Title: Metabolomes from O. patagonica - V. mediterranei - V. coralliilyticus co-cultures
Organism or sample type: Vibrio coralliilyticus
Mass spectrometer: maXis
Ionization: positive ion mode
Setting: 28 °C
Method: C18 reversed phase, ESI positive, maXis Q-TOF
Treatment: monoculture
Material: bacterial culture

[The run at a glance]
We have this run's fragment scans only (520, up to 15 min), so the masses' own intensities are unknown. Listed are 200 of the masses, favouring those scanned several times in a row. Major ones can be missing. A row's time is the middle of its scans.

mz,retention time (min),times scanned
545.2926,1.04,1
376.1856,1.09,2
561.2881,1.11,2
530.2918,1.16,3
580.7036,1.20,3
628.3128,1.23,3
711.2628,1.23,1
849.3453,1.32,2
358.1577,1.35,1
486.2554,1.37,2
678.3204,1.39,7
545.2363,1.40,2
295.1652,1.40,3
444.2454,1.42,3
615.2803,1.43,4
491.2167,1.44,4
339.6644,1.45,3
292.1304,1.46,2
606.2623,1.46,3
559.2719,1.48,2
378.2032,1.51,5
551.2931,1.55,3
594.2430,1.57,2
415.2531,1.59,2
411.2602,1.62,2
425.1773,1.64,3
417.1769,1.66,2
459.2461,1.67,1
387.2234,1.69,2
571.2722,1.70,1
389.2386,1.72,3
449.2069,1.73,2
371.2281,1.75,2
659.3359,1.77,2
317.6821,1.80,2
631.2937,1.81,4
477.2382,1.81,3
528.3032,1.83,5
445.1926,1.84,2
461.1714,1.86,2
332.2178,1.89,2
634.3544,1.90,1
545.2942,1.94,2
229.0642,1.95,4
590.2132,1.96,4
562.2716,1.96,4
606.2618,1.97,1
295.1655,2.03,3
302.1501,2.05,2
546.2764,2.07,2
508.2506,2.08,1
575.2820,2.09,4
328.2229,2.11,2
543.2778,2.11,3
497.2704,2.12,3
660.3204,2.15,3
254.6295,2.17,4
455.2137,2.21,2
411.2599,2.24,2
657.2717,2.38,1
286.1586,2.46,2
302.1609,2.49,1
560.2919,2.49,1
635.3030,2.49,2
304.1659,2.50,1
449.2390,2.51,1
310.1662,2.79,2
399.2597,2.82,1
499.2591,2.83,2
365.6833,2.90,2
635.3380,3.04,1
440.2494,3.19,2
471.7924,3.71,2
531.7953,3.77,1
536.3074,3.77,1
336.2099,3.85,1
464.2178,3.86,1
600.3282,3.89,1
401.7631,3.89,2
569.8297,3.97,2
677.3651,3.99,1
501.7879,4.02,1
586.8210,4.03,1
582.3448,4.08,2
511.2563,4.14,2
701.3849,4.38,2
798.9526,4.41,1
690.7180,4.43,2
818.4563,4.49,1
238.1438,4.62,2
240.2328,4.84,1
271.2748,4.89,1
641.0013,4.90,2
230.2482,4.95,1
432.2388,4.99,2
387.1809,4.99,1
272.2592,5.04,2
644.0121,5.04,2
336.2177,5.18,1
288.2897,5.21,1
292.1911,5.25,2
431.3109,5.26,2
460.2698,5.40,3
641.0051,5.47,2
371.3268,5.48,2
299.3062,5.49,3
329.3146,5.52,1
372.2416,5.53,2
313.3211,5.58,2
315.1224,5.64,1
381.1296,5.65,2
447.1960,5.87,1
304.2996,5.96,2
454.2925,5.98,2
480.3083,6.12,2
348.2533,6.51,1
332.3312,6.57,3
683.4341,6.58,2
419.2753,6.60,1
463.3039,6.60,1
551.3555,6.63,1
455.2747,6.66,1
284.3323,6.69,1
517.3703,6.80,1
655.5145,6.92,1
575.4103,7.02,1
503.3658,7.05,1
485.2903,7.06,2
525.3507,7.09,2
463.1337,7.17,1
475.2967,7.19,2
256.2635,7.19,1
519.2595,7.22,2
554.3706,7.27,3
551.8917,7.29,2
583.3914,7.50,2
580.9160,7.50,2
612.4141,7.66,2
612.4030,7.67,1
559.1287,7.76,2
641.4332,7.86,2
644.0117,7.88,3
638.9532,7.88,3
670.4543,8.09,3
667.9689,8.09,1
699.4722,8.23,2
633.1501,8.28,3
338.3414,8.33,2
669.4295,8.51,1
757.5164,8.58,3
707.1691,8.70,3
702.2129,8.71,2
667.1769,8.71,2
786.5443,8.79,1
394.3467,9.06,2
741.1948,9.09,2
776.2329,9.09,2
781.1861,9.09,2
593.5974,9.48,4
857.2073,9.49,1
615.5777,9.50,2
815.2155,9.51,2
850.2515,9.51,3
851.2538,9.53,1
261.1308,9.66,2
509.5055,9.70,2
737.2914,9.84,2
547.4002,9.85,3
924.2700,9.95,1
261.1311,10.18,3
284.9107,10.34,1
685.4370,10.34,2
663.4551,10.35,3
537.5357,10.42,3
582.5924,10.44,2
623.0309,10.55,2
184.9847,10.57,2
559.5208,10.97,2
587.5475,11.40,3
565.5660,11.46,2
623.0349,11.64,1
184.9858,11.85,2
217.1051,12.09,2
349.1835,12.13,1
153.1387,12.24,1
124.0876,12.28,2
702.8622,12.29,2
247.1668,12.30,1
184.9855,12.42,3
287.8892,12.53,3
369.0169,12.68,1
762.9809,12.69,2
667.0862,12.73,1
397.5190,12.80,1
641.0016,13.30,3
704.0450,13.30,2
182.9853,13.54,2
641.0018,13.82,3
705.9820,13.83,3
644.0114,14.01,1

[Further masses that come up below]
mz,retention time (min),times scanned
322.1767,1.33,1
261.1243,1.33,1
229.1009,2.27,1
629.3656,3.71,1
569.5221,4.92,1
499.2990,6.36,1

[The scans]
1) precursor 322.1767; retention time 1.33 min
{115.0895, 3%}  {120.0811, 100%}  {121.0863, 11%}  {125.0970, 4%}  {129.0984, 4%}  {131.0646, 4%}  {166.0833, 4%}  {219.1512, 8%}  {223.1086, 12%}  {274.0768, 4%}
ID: Likely Val-Phe-Gly, CC(C)C(N)C(=O)NC(Cc1ccccc1)C(=O)NCC(=O)O or a close isomer (C16H23N3O4, [M+H]+). Estimated probability 0.75.
Peak formulas, by exact mass: m/z 223.1086 C11H15N2O3+; m/z 219.1512 C13H19N2O+; m/z 120.0811 C8H10N+

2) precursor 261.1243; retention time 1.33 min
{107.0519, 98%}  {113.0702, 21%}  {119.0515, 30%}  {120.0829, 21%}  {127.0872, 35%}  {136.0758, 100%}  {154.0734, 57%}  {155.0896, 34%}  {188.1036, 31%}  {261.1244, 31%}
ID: Tentatively cyclo(tyrosyl-prolyl), O=C1NC(Cc2ccc(O)cc2)C(=O)N2CCCC12 or a related isomer (C14H16N2O3, [M+H]+). Much of the strong signal is not assigned to this ion.

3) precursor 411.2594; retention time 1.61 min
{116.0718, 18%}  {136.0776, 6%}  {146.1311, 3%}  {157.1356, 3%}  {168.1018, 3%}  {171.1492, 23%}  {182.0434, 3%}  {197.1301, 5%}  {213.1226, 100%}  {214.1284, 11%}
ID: Tentatively CC(C)C(N)C(=O)NC(C(=O)N1CCCC1C(=O)N1CCCC1C(=O)O)C(C)C or a related isomer (C20H34N4O5, [M+H]+). Estimated probability 0.62.
Peak formulas, by exact mass: m/z 213.1226 C10H17N2O3+; m/z 197.1301 C10H17N2O2+; m/z 171.1492 C9H19N2O+; m/z 116.0718 C5H10NO2+

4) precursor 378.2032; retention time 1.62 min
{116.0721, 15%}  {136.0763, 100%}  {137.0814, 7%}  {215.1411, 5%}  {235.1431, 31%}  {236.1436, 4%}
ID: Likely Tyr-Val-Pro, CC(C)C(NC(=O)C(N)Cc1ccc(O)cc1)C(=O)N1CCCC1C(=O)O or a close isomer (C19H27N3O5, [M+H]+). Estimated probability 0.78.
Peak formulas, by exact mass: m/z 235.1431 C13H19N2O2+; m/z 136.0763 C8H10NO+

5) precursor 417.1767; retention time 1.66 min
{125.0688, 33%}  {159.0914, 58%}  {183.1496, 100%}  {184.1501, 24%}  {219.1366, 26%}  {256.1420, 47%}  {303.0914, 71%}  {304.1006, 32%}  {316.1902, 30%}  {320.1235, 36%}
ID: Likely O=C(O)CC(NC(=O)C(Cc1c[nH]c2ccccc12)NC(=O)C1CCCN1)C(=O)O or a close isomer (C20H24N4O6, [M+H]+). A better scan would help confirm this. Estimated probability 0.73.
Peak formulas, by exact mass: m/z 320.1235 C15H18N3O5+; m/z 183.1496 C10H19N2O+; m/z 159.0914 C10H11N2+

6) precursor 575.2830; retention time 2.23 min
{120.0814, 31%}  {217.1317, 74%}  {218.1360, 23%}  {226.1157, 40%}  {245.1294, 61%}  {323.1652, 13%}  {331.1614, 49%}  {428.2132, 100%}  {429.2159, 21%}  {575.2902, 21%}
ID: Likely NC(=O)CCC(NC(=O)C1CCCN1C(=O)C1CCCN1C(=O)C(N)Cc1ccccc1)C(=O)NC(CO)C(=O)O or a close isomer (C27H38N6O8, [M+H]+). Estimated probability 0.73.
Peak formulas, by exact mass: m/z 428.2132 C18H30N5O7+; m/z 331.1614 C13H23N4O6+; m/z 245.1294 C14H17N2O2+; m/z 226.1157 C5H16N5O5+; m/z 120.0814 C8H10N+

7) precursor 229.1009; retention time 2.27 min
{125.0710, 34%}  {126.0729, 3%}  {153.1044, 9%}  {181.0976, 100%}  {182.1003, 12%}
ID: Tentatively cyclo(methionylpropyl), CSCCC1NC(=O)C2CCCN2C1=O or a related isomer (C10H16N2O2S, [M+H]+). Estimated probability 0.59.
Peak formulas, by exact mass: m/z 181.0976 C9H13N2O2+; m/z 125.0710 C6H9N2O+

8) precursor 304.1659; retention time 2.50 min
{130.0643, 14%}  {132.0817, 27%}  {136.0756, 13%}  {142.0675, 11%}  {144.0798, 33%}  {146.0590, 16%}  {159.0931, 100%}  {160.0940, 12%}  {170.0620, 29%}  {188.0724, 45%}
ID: Tentatively tryptophylvaline, CC(C)C(NC(=O)C(N)Cc1c[nH]c2ccccc12)C(=O)O or a related isomer (C16H21N3O3, [M+H]+). Estimated probability 0.69. Likely class: Carboxylic acids and derivatives.
Peak formulas, by exact mass: m/z 159.0931 C10H11N2+; m/z 146.0590 C9H8NO+; m/z 144.0798 C10H10N+; m/z 136.0756 C8H10NO+; m/z 132.0817 C9H10N+; m/z 130.0643 C9H8N+

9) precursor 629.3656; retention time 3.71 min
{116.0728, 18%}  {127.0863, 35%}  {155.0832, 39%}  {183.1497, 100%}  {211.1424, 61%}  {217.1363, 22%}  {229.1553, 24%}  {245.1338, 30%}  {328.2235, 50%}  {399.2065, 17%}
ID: Tentatively CCC(C)C(NC(=O)C1CCCN1C(=O)C(Cc1ccccc1)NC(=O)C1CCCN1C(=O)CN)C(=O)NC(C(=O)O)C(C)C or a related isomer (C32H48N6O7, [M+H]+). Estimated probability 0.50.
Possible structures for C32H48N6O7 [M+H]+ (probability): 32% CCC(C)C(NC(=O)C1CCCN1C(=O)C(Cc1ccccc1)NC(=O)C1CCCN1C(=O)CN)C(=O)NC(C(=O)O)C(C)C; 4% CC(C)CC(NC(=O)C1CCCN1C(=O)C(Cc1ccccc1)NC(=O)C1CCCN1C(=O)CN)C(=O)NC(C(=O)O)C(C)C (in silico); 64% something else
Peak formulas, by exact mass: m/z 399.2065 C21H27N4O4+; m/z 328.2235 C16H30N3O4+; m/z 229.1553 C11H21N2O3+; m/z 183.1497 C10H19N2O+; m/z 127.0863 C6H11N2O+

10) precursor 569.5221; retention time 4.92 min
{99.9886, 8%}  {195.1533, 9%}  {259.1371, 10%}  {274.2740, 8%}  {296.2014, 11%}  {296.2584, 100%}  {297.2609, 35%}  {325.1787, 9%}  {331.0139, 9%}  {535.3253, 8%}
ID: Tentatively Lauryldiethanolamine, CCCCCCCCCCCCN(CCO)CCO or a related isomer (C16H35NO2, [2M+Na]+). Another ion of the same compound would help confirm this. Estimated probability 0.63.
Peak formulas, by exact mass: m/z 274.2740 C16H36NO2+

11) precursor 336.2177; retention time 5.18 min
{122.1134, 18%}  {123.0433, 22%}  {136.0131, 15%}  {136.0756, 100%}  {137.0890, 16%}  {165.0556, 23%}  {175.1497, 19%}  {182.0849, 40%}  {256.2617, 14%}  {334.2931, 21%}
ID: Likely C10:0 N-Acyl Tyrosine, CCCCCCCCCC(=O)NC(Cc1ccc(O)cc1)C(=O)O or a close isomer (C19H29NO4, [M+H]+). Much of the strong signal is not assigned to this ion.

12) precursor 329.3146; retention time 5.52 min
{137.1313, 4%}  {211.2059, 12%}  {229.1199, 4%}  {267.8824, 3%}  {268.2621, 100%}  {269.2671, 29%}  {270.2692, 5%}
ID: Likely N,N-dimethyl-3-(tetradecanoylamino)propan-1-amine oxide, CCCCCCCCCCCCCC(=O)NCCC[N+](C)(C)[O-] or a close isomer (C19H40N2O2, [M+H]+). Estimated probability 0.80.
Peak formulas, by exact mass: m/z 268.2621 C17H34NO+; m/z 211.2059 C14H27O+

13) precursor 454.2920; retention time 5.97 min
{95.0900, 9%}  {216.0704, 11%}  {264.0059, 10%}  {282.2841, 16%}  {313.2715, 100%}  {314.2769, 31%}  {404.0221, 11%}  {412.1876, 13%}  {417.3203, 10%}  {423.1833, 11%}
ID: Lipid: LPE 16:0 (C21H44NO7P, [M+H]+).
Peak formulas, by exact mass: m/z 313.2715 C19H37O3+

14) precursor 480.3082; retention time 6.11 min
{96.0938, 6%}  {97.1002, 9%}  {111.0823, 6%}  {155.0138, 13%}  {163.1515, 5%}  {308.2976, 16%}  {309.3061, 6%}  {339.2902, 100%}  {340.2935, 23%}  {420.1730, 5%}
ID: LPE 18:1, C23H46NO7P, [M+H]+; lysophosphatidylethanolamine by its class-specific fragments. The chain is known only by its carbons and double bonds.
Peak formulas, by exact mass: m/z 339.2902 C21H39O3+; m/z 308.2976 C20H38NO+; m/z 97.1002 C7H13+

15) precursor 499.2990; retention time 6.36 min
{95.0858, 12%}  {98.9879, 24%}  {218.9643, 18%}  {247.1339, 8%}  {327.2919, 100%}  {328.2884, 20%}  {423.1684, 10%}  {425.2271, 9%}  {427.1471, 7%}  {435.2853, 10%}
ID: A weak lead: LPG 17:0, C23H47O9P, [M+H]+. A better scan would help confirm this. Estimated probability 0.68.
Peak formulas, by exact mass: m/z 435.2853 C22H44O6P+; m/z 425.2271 C19H38O8P+; m/z 327.2919 C20H39O3+; m/z 247.1339 C15H19O3+; m/z 95.0858 C7H11+

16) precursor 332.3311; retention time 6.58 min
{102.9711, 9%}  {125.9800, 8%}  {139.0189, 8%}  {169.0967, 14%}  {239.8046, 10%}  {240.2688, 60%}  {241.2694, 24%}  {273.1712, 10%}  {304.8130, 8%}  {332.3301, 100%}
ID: Tentatively Benzyl-dimethyl-tetradecylammonium, CCCCCCCCCCCCCC[N+](C)(C)Cc1ccccc1 or a related isomer (C23H42N, [M]+).

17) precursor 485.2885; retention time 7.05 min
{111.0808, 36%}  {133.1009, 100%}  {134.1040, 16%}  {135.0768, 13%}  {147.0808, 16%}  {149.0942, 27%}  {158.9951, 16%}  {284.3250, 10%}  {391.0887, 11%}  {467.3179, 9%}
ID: [M+H]+ of C29H40O6: CCCc1ccc(C2OC(C(O)CO)C3OC(c4ccc(CCC)cc4)OC(CCC)C3O2)cc1. Estimated probability 0.91.
Possible structures for C29H40O6 [M+H]+ (probability): 91% CCCc1ccc(C2OC(C(O)CO)C3OC(c4ccc(CCC)cc4)OC(CCC)C3O2)cc1; 9% something else
Peak formulas, by exact mass: m/z 147.0808 C10H11O+; m/z 133.1009 C10H13+; m/z 111.0808 C7H11O+

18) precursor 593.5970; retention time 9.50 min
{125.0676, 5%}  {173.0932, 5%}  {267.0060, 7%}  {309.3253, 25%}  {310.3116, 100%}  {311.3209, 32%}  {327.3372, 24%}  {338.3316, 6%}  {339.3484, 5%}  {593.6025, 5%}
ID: Likely CCCCCCCCCCCCCCCCCC(=O)NCCNC(=O)CCCCCCCCCCCCCCCCC or a close isomer (C38H76N2O2, [M+H]+). Estimated probability 0.70. Likely class: Fatty Acyls.
Peak formulas, by exact mass: m/z 593.6025 C38H77N2O2+ (precursor); m/z 327.3372 C20H43N2O+; m/z 310.3116 C20H40NO+; m/z 309.3253 C20H41N2+

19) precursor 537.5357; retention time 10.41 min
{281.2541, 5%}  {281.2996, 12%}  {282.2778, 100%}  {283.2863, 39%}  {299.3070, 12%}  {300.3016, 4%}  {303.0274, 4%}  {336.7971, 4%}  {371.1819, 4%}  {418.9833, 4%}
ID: Tentatively N-[2-(hexadecanoylamino)ethyl]hexadecanamide, CCCCCCCCCCCCCCCC(=O)NCCNC(=O)CCCCCCCCCCCCCCC or a related isomer (C34H68N2O2, [M+H]+). Estimated probability 0.67. Likely class: Fatty Acyls.
Peak formulas, by exact mass: m/z 299.3070 C18H39N2O+; m/z 282.2778 C18H36NO+

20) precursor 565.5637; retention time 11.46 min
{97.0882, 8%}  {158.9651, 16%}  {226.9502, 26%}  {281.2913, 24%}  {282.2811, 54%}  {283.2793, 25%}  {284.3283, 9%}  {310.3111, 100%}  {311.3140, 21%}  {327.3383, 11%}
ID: Tentatively N-[2-(hexadecanoylamino)ethyl]octadecanamide, CCCCCCCCCCCCCCCCCC(=O)NCCNC(=O)CCCCCCCCCCCCCCC or a related isomer (C36H72N2O2, [M+H]+). A better scan would help confirm this. Estimated probability 0.69.
Peak formulas, by exact mass: m/z 327.3383 C20H43N2O+; m/z 310.3111 C20H40NO+; m/z 282.2811 C18H36NO+

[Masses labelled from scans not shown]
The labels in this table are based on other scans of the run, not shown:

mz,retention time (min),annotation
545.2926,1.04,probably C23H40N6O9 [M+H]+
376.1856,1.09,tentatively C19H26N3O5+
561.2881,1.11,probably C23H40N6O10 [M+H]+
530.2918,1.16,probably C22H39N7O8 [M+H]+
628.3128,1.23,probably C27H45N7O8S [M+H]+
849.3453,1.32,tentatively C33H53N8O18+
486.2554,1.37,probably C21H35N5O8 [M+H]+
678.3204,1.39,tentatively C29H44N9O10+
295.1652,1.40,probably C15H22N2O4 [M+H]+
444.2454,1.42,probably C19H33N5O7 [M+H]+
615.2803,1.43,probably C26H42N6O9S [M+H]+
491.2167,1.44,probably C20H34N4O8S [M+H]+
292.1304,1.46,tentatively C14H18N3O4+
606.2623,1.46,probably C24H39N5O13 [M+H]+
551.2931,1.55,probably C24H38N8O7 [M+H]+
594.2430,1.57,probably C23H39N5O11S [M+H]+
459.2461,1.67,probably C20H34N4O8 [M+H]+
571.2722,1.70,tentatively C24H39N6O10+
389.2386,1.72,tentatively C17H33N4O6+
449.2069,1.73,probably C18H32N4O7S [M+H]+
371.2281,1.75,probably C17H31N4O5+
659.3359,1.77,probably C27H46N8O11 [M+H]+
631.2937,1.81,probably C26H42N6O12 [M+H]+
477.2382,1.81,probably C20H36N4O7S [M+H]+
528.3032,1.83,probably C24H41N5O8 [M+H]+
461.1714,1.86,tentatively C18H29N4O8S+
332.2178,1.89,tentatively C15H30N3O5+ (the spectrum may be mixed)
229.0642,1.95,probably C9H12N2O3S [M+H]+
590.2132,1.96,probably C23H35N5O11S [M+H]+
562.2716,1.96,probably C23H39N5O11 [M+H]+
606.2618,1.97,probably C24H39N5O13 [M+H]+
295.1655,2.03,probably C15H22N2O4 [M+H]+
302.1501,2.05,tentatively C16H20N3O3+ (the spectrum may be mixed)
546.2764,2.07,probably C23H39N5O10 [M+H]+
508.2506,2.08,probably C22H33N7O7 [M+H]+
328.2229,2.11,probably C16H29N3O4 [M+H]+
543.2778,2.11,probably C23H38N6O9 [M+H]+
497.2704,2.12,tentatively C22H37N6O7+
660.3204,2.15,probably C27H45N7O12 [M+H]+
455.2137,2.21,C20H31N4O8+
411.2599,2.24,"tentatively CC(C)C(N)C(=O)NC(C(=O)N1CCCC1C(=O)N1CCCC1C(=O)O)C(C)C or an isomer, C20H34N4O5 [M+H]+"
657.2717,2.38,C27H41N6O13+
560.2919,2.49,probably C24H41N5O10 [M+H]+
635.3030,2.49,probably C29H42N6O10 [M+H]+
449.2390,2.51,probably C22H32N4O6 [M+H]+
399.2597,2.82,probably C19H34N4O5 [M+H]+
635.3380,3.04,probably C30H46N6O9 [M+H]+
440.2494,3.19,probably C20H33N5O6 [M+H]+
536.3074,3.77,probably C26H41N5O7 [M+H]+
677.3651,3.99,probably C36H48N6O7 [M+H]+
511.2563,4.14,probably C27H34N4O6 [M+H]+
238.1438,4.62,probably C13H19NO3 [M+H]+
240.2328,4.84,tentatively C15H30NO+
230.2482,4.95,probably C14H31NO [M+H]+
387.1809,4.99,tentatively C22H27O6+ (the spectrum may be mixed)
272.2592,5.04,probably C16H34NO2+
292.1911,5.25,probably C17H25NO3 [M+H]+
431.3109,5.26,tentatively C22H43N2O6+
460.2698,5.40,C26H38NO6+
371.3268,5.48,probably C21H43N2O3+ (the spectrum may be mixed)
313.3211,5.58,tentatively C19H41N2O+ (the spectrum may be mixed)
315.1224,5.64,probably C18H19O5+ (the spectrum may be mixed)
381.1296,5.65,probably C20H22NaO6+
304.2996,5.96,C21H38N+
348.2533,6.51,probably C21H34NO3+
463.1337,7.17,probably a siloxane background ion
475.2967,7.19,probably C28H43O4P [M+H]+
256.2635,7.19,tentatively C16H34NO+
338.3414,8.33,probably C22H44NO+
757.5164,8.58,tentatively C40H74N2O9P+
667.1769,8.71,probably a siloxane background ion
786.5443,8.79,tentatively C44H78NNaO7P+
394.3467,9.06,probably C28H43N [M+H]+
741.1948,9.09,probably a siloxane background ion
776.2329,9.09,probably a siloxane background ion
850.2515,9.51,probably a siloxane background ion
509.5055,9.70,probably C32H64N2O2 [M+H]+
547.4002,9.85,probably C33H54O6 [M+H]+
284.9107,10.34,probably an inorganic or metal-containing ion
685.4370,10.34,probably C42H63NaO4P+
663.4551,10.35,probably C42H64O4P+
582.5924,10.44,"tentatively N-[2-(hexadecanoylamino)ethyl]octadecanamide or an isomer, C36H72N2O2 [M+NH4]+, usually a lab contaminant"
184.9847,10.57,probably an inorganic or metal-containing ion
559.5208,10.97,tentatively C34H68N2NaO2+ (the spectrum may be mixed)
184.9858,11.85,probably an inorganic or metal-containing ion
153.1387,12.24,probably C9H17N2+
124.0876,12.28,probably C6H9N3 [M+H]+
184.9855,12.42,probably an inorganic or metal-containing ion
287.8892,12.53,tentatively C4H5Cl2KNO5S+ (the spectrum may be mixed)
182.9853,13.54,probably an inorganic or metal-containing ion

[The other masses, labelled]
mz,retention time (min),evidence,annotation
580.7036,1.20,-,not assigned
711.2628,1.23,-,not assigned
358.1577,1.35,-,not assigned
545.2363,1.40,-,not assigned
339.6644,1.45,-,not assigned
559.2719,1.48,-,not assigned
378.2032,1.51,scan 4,"likely Tyr-Val-Pro or an isomer, C19H27N3O5 [M+H]+"
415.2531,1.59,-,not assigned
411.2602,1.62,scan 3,"tentatively CC(C)C(N)C(=O)NC(C(=O)N1CCCC1C(=O)N1CCCC1C(=O)O)C(C)C or an isomer, C20H34N4O5 [M+H]+"
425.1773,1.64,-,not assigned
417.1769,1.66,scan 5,"likely O=C(O)CC(NC(=O)C(Cc1c[nH]c2ccccc12)NC(=O)C1CCCN1)C(=O)O or an isomer, C20H24N4O6 [M+H]+"
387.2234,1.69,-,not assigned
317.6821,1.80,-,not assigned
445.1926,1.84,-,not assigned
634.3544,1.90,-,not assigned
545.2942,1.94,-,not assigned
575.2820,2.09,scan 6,"likely NC(=O)CCC(NC(=O)C1CCCN1C(=O)C1CCCN1C(=O)C(N)Cc1ccccc1)C(=O)NC(CO)C(=O)O or an isomer, C27H38N6O8 [M+H]+"
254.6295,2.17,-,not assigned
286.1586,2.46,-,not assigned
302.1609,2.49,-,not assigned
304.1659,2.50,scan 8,"tentatively tryptophylvaline or an isomer, C16H21N3O3 [M+H]+"
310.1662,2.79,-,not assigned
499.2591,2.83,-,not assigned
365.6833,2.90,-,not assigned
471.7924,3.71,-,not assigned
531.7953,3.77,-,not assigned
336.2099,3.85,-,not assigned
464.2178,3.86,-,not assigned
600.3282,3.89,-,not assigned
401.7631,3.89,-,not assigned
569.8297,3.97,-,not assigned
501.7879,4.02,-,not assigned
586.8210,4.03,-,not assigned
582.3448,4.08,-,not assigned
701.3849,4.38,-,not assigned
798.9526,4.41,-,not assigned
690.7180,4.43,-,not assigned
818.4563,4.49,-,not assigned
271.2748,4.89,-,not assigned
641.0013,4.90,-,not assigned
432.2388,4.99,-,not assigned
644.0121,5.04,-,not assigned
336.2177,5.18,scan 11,"likely C10:0 N-Acyl Tyrosine or an isomer, C19H29NO4 [M+H]+ (the spectrum may be mixed)"
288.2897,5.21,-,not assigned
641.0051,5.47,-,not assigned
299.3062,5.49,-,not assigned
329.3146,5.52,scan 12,"likely N,N-dimethyl-3-(tetradecanoylamino)propan-1-amine oxide or an isomer, C19H40N2O2 [M+H]+, usually a lab contaminant"
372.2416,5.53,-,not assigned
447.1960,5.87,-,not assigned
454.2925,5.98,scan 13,"LPE 16:0, C21H44NO7P [M+H]+"
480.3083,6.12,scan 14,"LPE 18:1, C23H46NO7P [M+H]+"
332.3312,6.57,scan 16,"tentatively Benzyl-dimethyl-tetradecylammonium or an isomer, C23H42N [M]+, usually a lab contaminant"
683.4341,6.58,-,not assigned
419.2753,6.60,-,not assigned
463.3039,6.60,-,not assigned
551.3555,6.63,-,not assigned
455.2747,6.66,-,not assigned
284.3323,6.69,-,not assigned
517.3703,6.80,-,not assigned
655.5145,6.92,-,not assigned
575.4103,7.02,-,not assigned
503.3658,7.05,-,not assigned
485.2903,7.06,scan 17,"CCCc1ccc(C2OC(C(O)CO)C3OC(c4ccc(CCC)cc4)OC(CCC)C3O2)cc1, C29H40O6 [M+H]+"
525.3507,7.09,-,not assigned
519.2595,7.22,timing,probably [M+2Na-H]+ of the molecule that gives 475.2967 (C28H43O4P)
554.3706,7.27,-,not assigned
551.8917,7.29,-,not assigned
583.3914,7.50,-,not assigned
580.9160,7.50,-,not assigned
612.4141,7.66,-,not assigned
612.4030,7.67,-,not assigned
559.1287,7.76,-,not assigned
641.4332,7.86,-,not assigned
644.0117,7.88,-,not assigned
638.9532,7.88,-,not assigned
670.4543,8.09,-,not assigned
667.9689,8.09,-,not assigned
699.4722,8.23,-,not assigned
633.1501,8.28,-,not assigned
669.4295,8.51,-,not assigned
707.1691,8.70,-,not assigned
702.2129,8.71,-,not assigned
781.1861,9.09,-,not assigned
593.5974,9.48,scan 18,"likely CCCCCCCCCCCCCCCCCC(=O)NCCNC(=O)CCCCCCCCCCCCCCCCC or an isomer, C38H76N2O2 [M+H]+, usually a lab contaminant"
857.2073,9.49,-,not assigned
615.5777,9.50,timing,"probably [M+Na]+ of the molecule that gives 593.5974 (C38H76N2O2), usually a lab contaminant"
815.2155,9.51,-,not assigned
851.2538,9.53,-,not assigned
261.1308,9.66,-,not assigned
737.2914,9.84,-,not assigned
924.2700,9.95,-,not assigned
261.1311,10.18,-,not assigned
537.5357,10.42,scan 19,"tentatively N-[2-(hexadecanoylamino)ethyl]hexadecanamide or an isomer, C34H68N2O2 [M+H]+, usually a lab contaminant"
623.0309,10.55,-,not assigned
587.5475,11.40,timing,"probably [M+Na]+ of the molecule that gives 565.5660 (tentatively N-[2-(hexadecanoylamino)ethyl]octadecanamide or an isomer), usually a lab contaminant"
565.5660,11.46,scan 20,"tentatively N-[2-(hexadecanoylamino)ethyl]octadecanamide or an isomer, C36H72N2O2 [M+H]+, usually a lab contaminant"
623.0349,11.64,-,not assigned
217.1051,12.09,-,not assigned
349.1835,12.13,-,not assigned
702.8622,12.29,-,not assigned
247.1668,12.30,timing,probably [2M+H]+ of the molecule that gives 124.0876 (C6H9N3)
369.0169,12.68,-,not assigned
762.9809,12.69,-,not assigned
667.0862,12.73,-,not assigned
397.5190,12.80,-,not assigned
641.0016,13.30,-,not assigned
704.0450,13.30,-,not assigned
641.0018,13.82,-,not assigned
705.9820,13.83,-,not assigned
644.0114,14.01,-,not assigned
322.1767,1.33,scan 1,"likely Val-Phe-Gly or an isomer, C16H23N3O4 [M+H]+"
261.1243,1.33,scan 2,"tentatively cyclo(tyrosyl-prolyl) or an isomer, C14H16N2O3 [M+H]+ (the spectrum may be mixed)"
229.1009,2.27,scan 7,"tentatively cyclo(methionylpropyl) or an isomer, C10H16N2O2S [M+H]+"
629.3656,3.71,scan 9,"tentatively CCC(C)C(NC(=O)C1CCCN1C(=O)C(Cc1ccccc1)NC(=O)C1CCCN1C(=O)CN)C(=O)NC(C(=O)O)C(C)C or an isomer, C32H48N6O7 [M+H]+"
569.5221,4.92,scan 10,"tentatively Lauryldiethanolamine or an isomer, C16H35NO2 [2M+Na]+, usually a lab contaminant"
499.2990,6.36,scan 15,"tentatively LPG 17:0, C23H47O9P [M+H]+"

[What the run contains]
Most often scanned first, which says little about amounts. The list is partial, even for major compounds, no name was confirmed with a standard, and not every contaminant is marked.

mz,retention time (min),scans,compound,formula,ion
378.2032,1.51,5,likely Tyr-Val-Pro or an isomer,C19H27N3O5,[M+H]+
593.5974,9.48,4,"likely CCCCCCCCCCCCCCCCCC(=O)NCCNC(=O)CCCCCCCCCCCCCCCCC or an isomer, usually a lab contaminant",C38H76N2O2,[M+H]+
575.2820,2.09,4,likely NC(=O)CCC(NC(=O)C1CCCN1C(=O)C1CCCN1C(=O)C(N)Cc1ccccc1)C(=O)NC(CO)C(=O)O or an isomer,C27H38N6O8,[M+H]+
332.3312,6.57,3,"tentatively Benzyl-dimethyl-tetradecylammonium or an isomer, usually a lab contaminant",C23H42N,[M]+
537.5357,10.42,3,"tentatively N-[2-(hexadecanoylamino)ethyl]hexadecanamide or an isomer, usually a lab contaminant",C34H68N2O2,[M+H]+
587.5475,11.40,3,"tentatively N-[2-(hexadecanoylamino)ethyl]octadecanamide or an isomer, usually a lab contaminant",C36H72N2O2,probably [M+Na]+
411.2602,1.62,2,tentatively CC(C)C(N)C(=O)NC(C(=O)N1CCCC1C(=O)N1CCCC1C(=O)O)C(C)C or an isomer,C20H34N4O5,[M+H]+
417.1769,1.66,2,likely O=C(O)CC(NC(=O)C(Cc1c[nH]c2ccccc12)NC(=O)C1CCCN1)C(=O)O or an isomer,C20H24N4O6,[M+H]+
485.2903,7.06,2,CCCc1ccc(C2OC(C(O)CO)C3OC(c4ccc(CCC)cc4)OC(CCC)C3O2)cc1,C29H40O6,[M+H]+
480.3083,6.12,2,LPE 18:1,C23H46NO7P,[M+H]+
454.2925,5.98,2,LPE 16:0,C21H44NO7P,[M+H]+
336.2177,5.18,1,likely C10:0 N-Acyl Tyrosine or an isomer (the spectrum may be mixed),C19H29NO4,[M+H]+
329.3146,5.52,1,"likely N,N-dimethyl-3-(tetradecanoylamino)propan-1-amine oxide or an isomer, usually a lab contaminant",C19H40N2O2,[M+H]+
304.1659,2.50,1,tentatively tryptophylvaline or an isomer,C16H21N3O3,[M+H]+
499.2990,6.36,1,tentatively LPG 17:0,C23H47O9P,[M+H]+
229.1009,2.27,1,tentatively cyclo(methionylpropyl) or an isomer,C10H16N2O2S,[M+H]+
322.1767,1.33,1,likely Val-Phe-Gly or an isomer,C16H23N3O4,[M+H]+
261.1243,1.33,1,tentatively cyclo(tyrosyl-prolyl) or an isomer (the spectrum may be mixed),C14H16N2O3,[M+H]+
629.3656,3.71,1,tentatively CCC(C)C(NC(=O)C1CCCN1C(=O)C(Cc1ccccc1)NC(=O)C1CCCN1C(=O)CN)C(=O)NC(C(=O)O)C(C)C or an isomer,C32H48N6O7,[M+H]+
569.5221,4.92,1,"tentatively Lauryldiethanolamine or an isomer, usually a lab contaminant",C16H35NO2,[2M+Na]+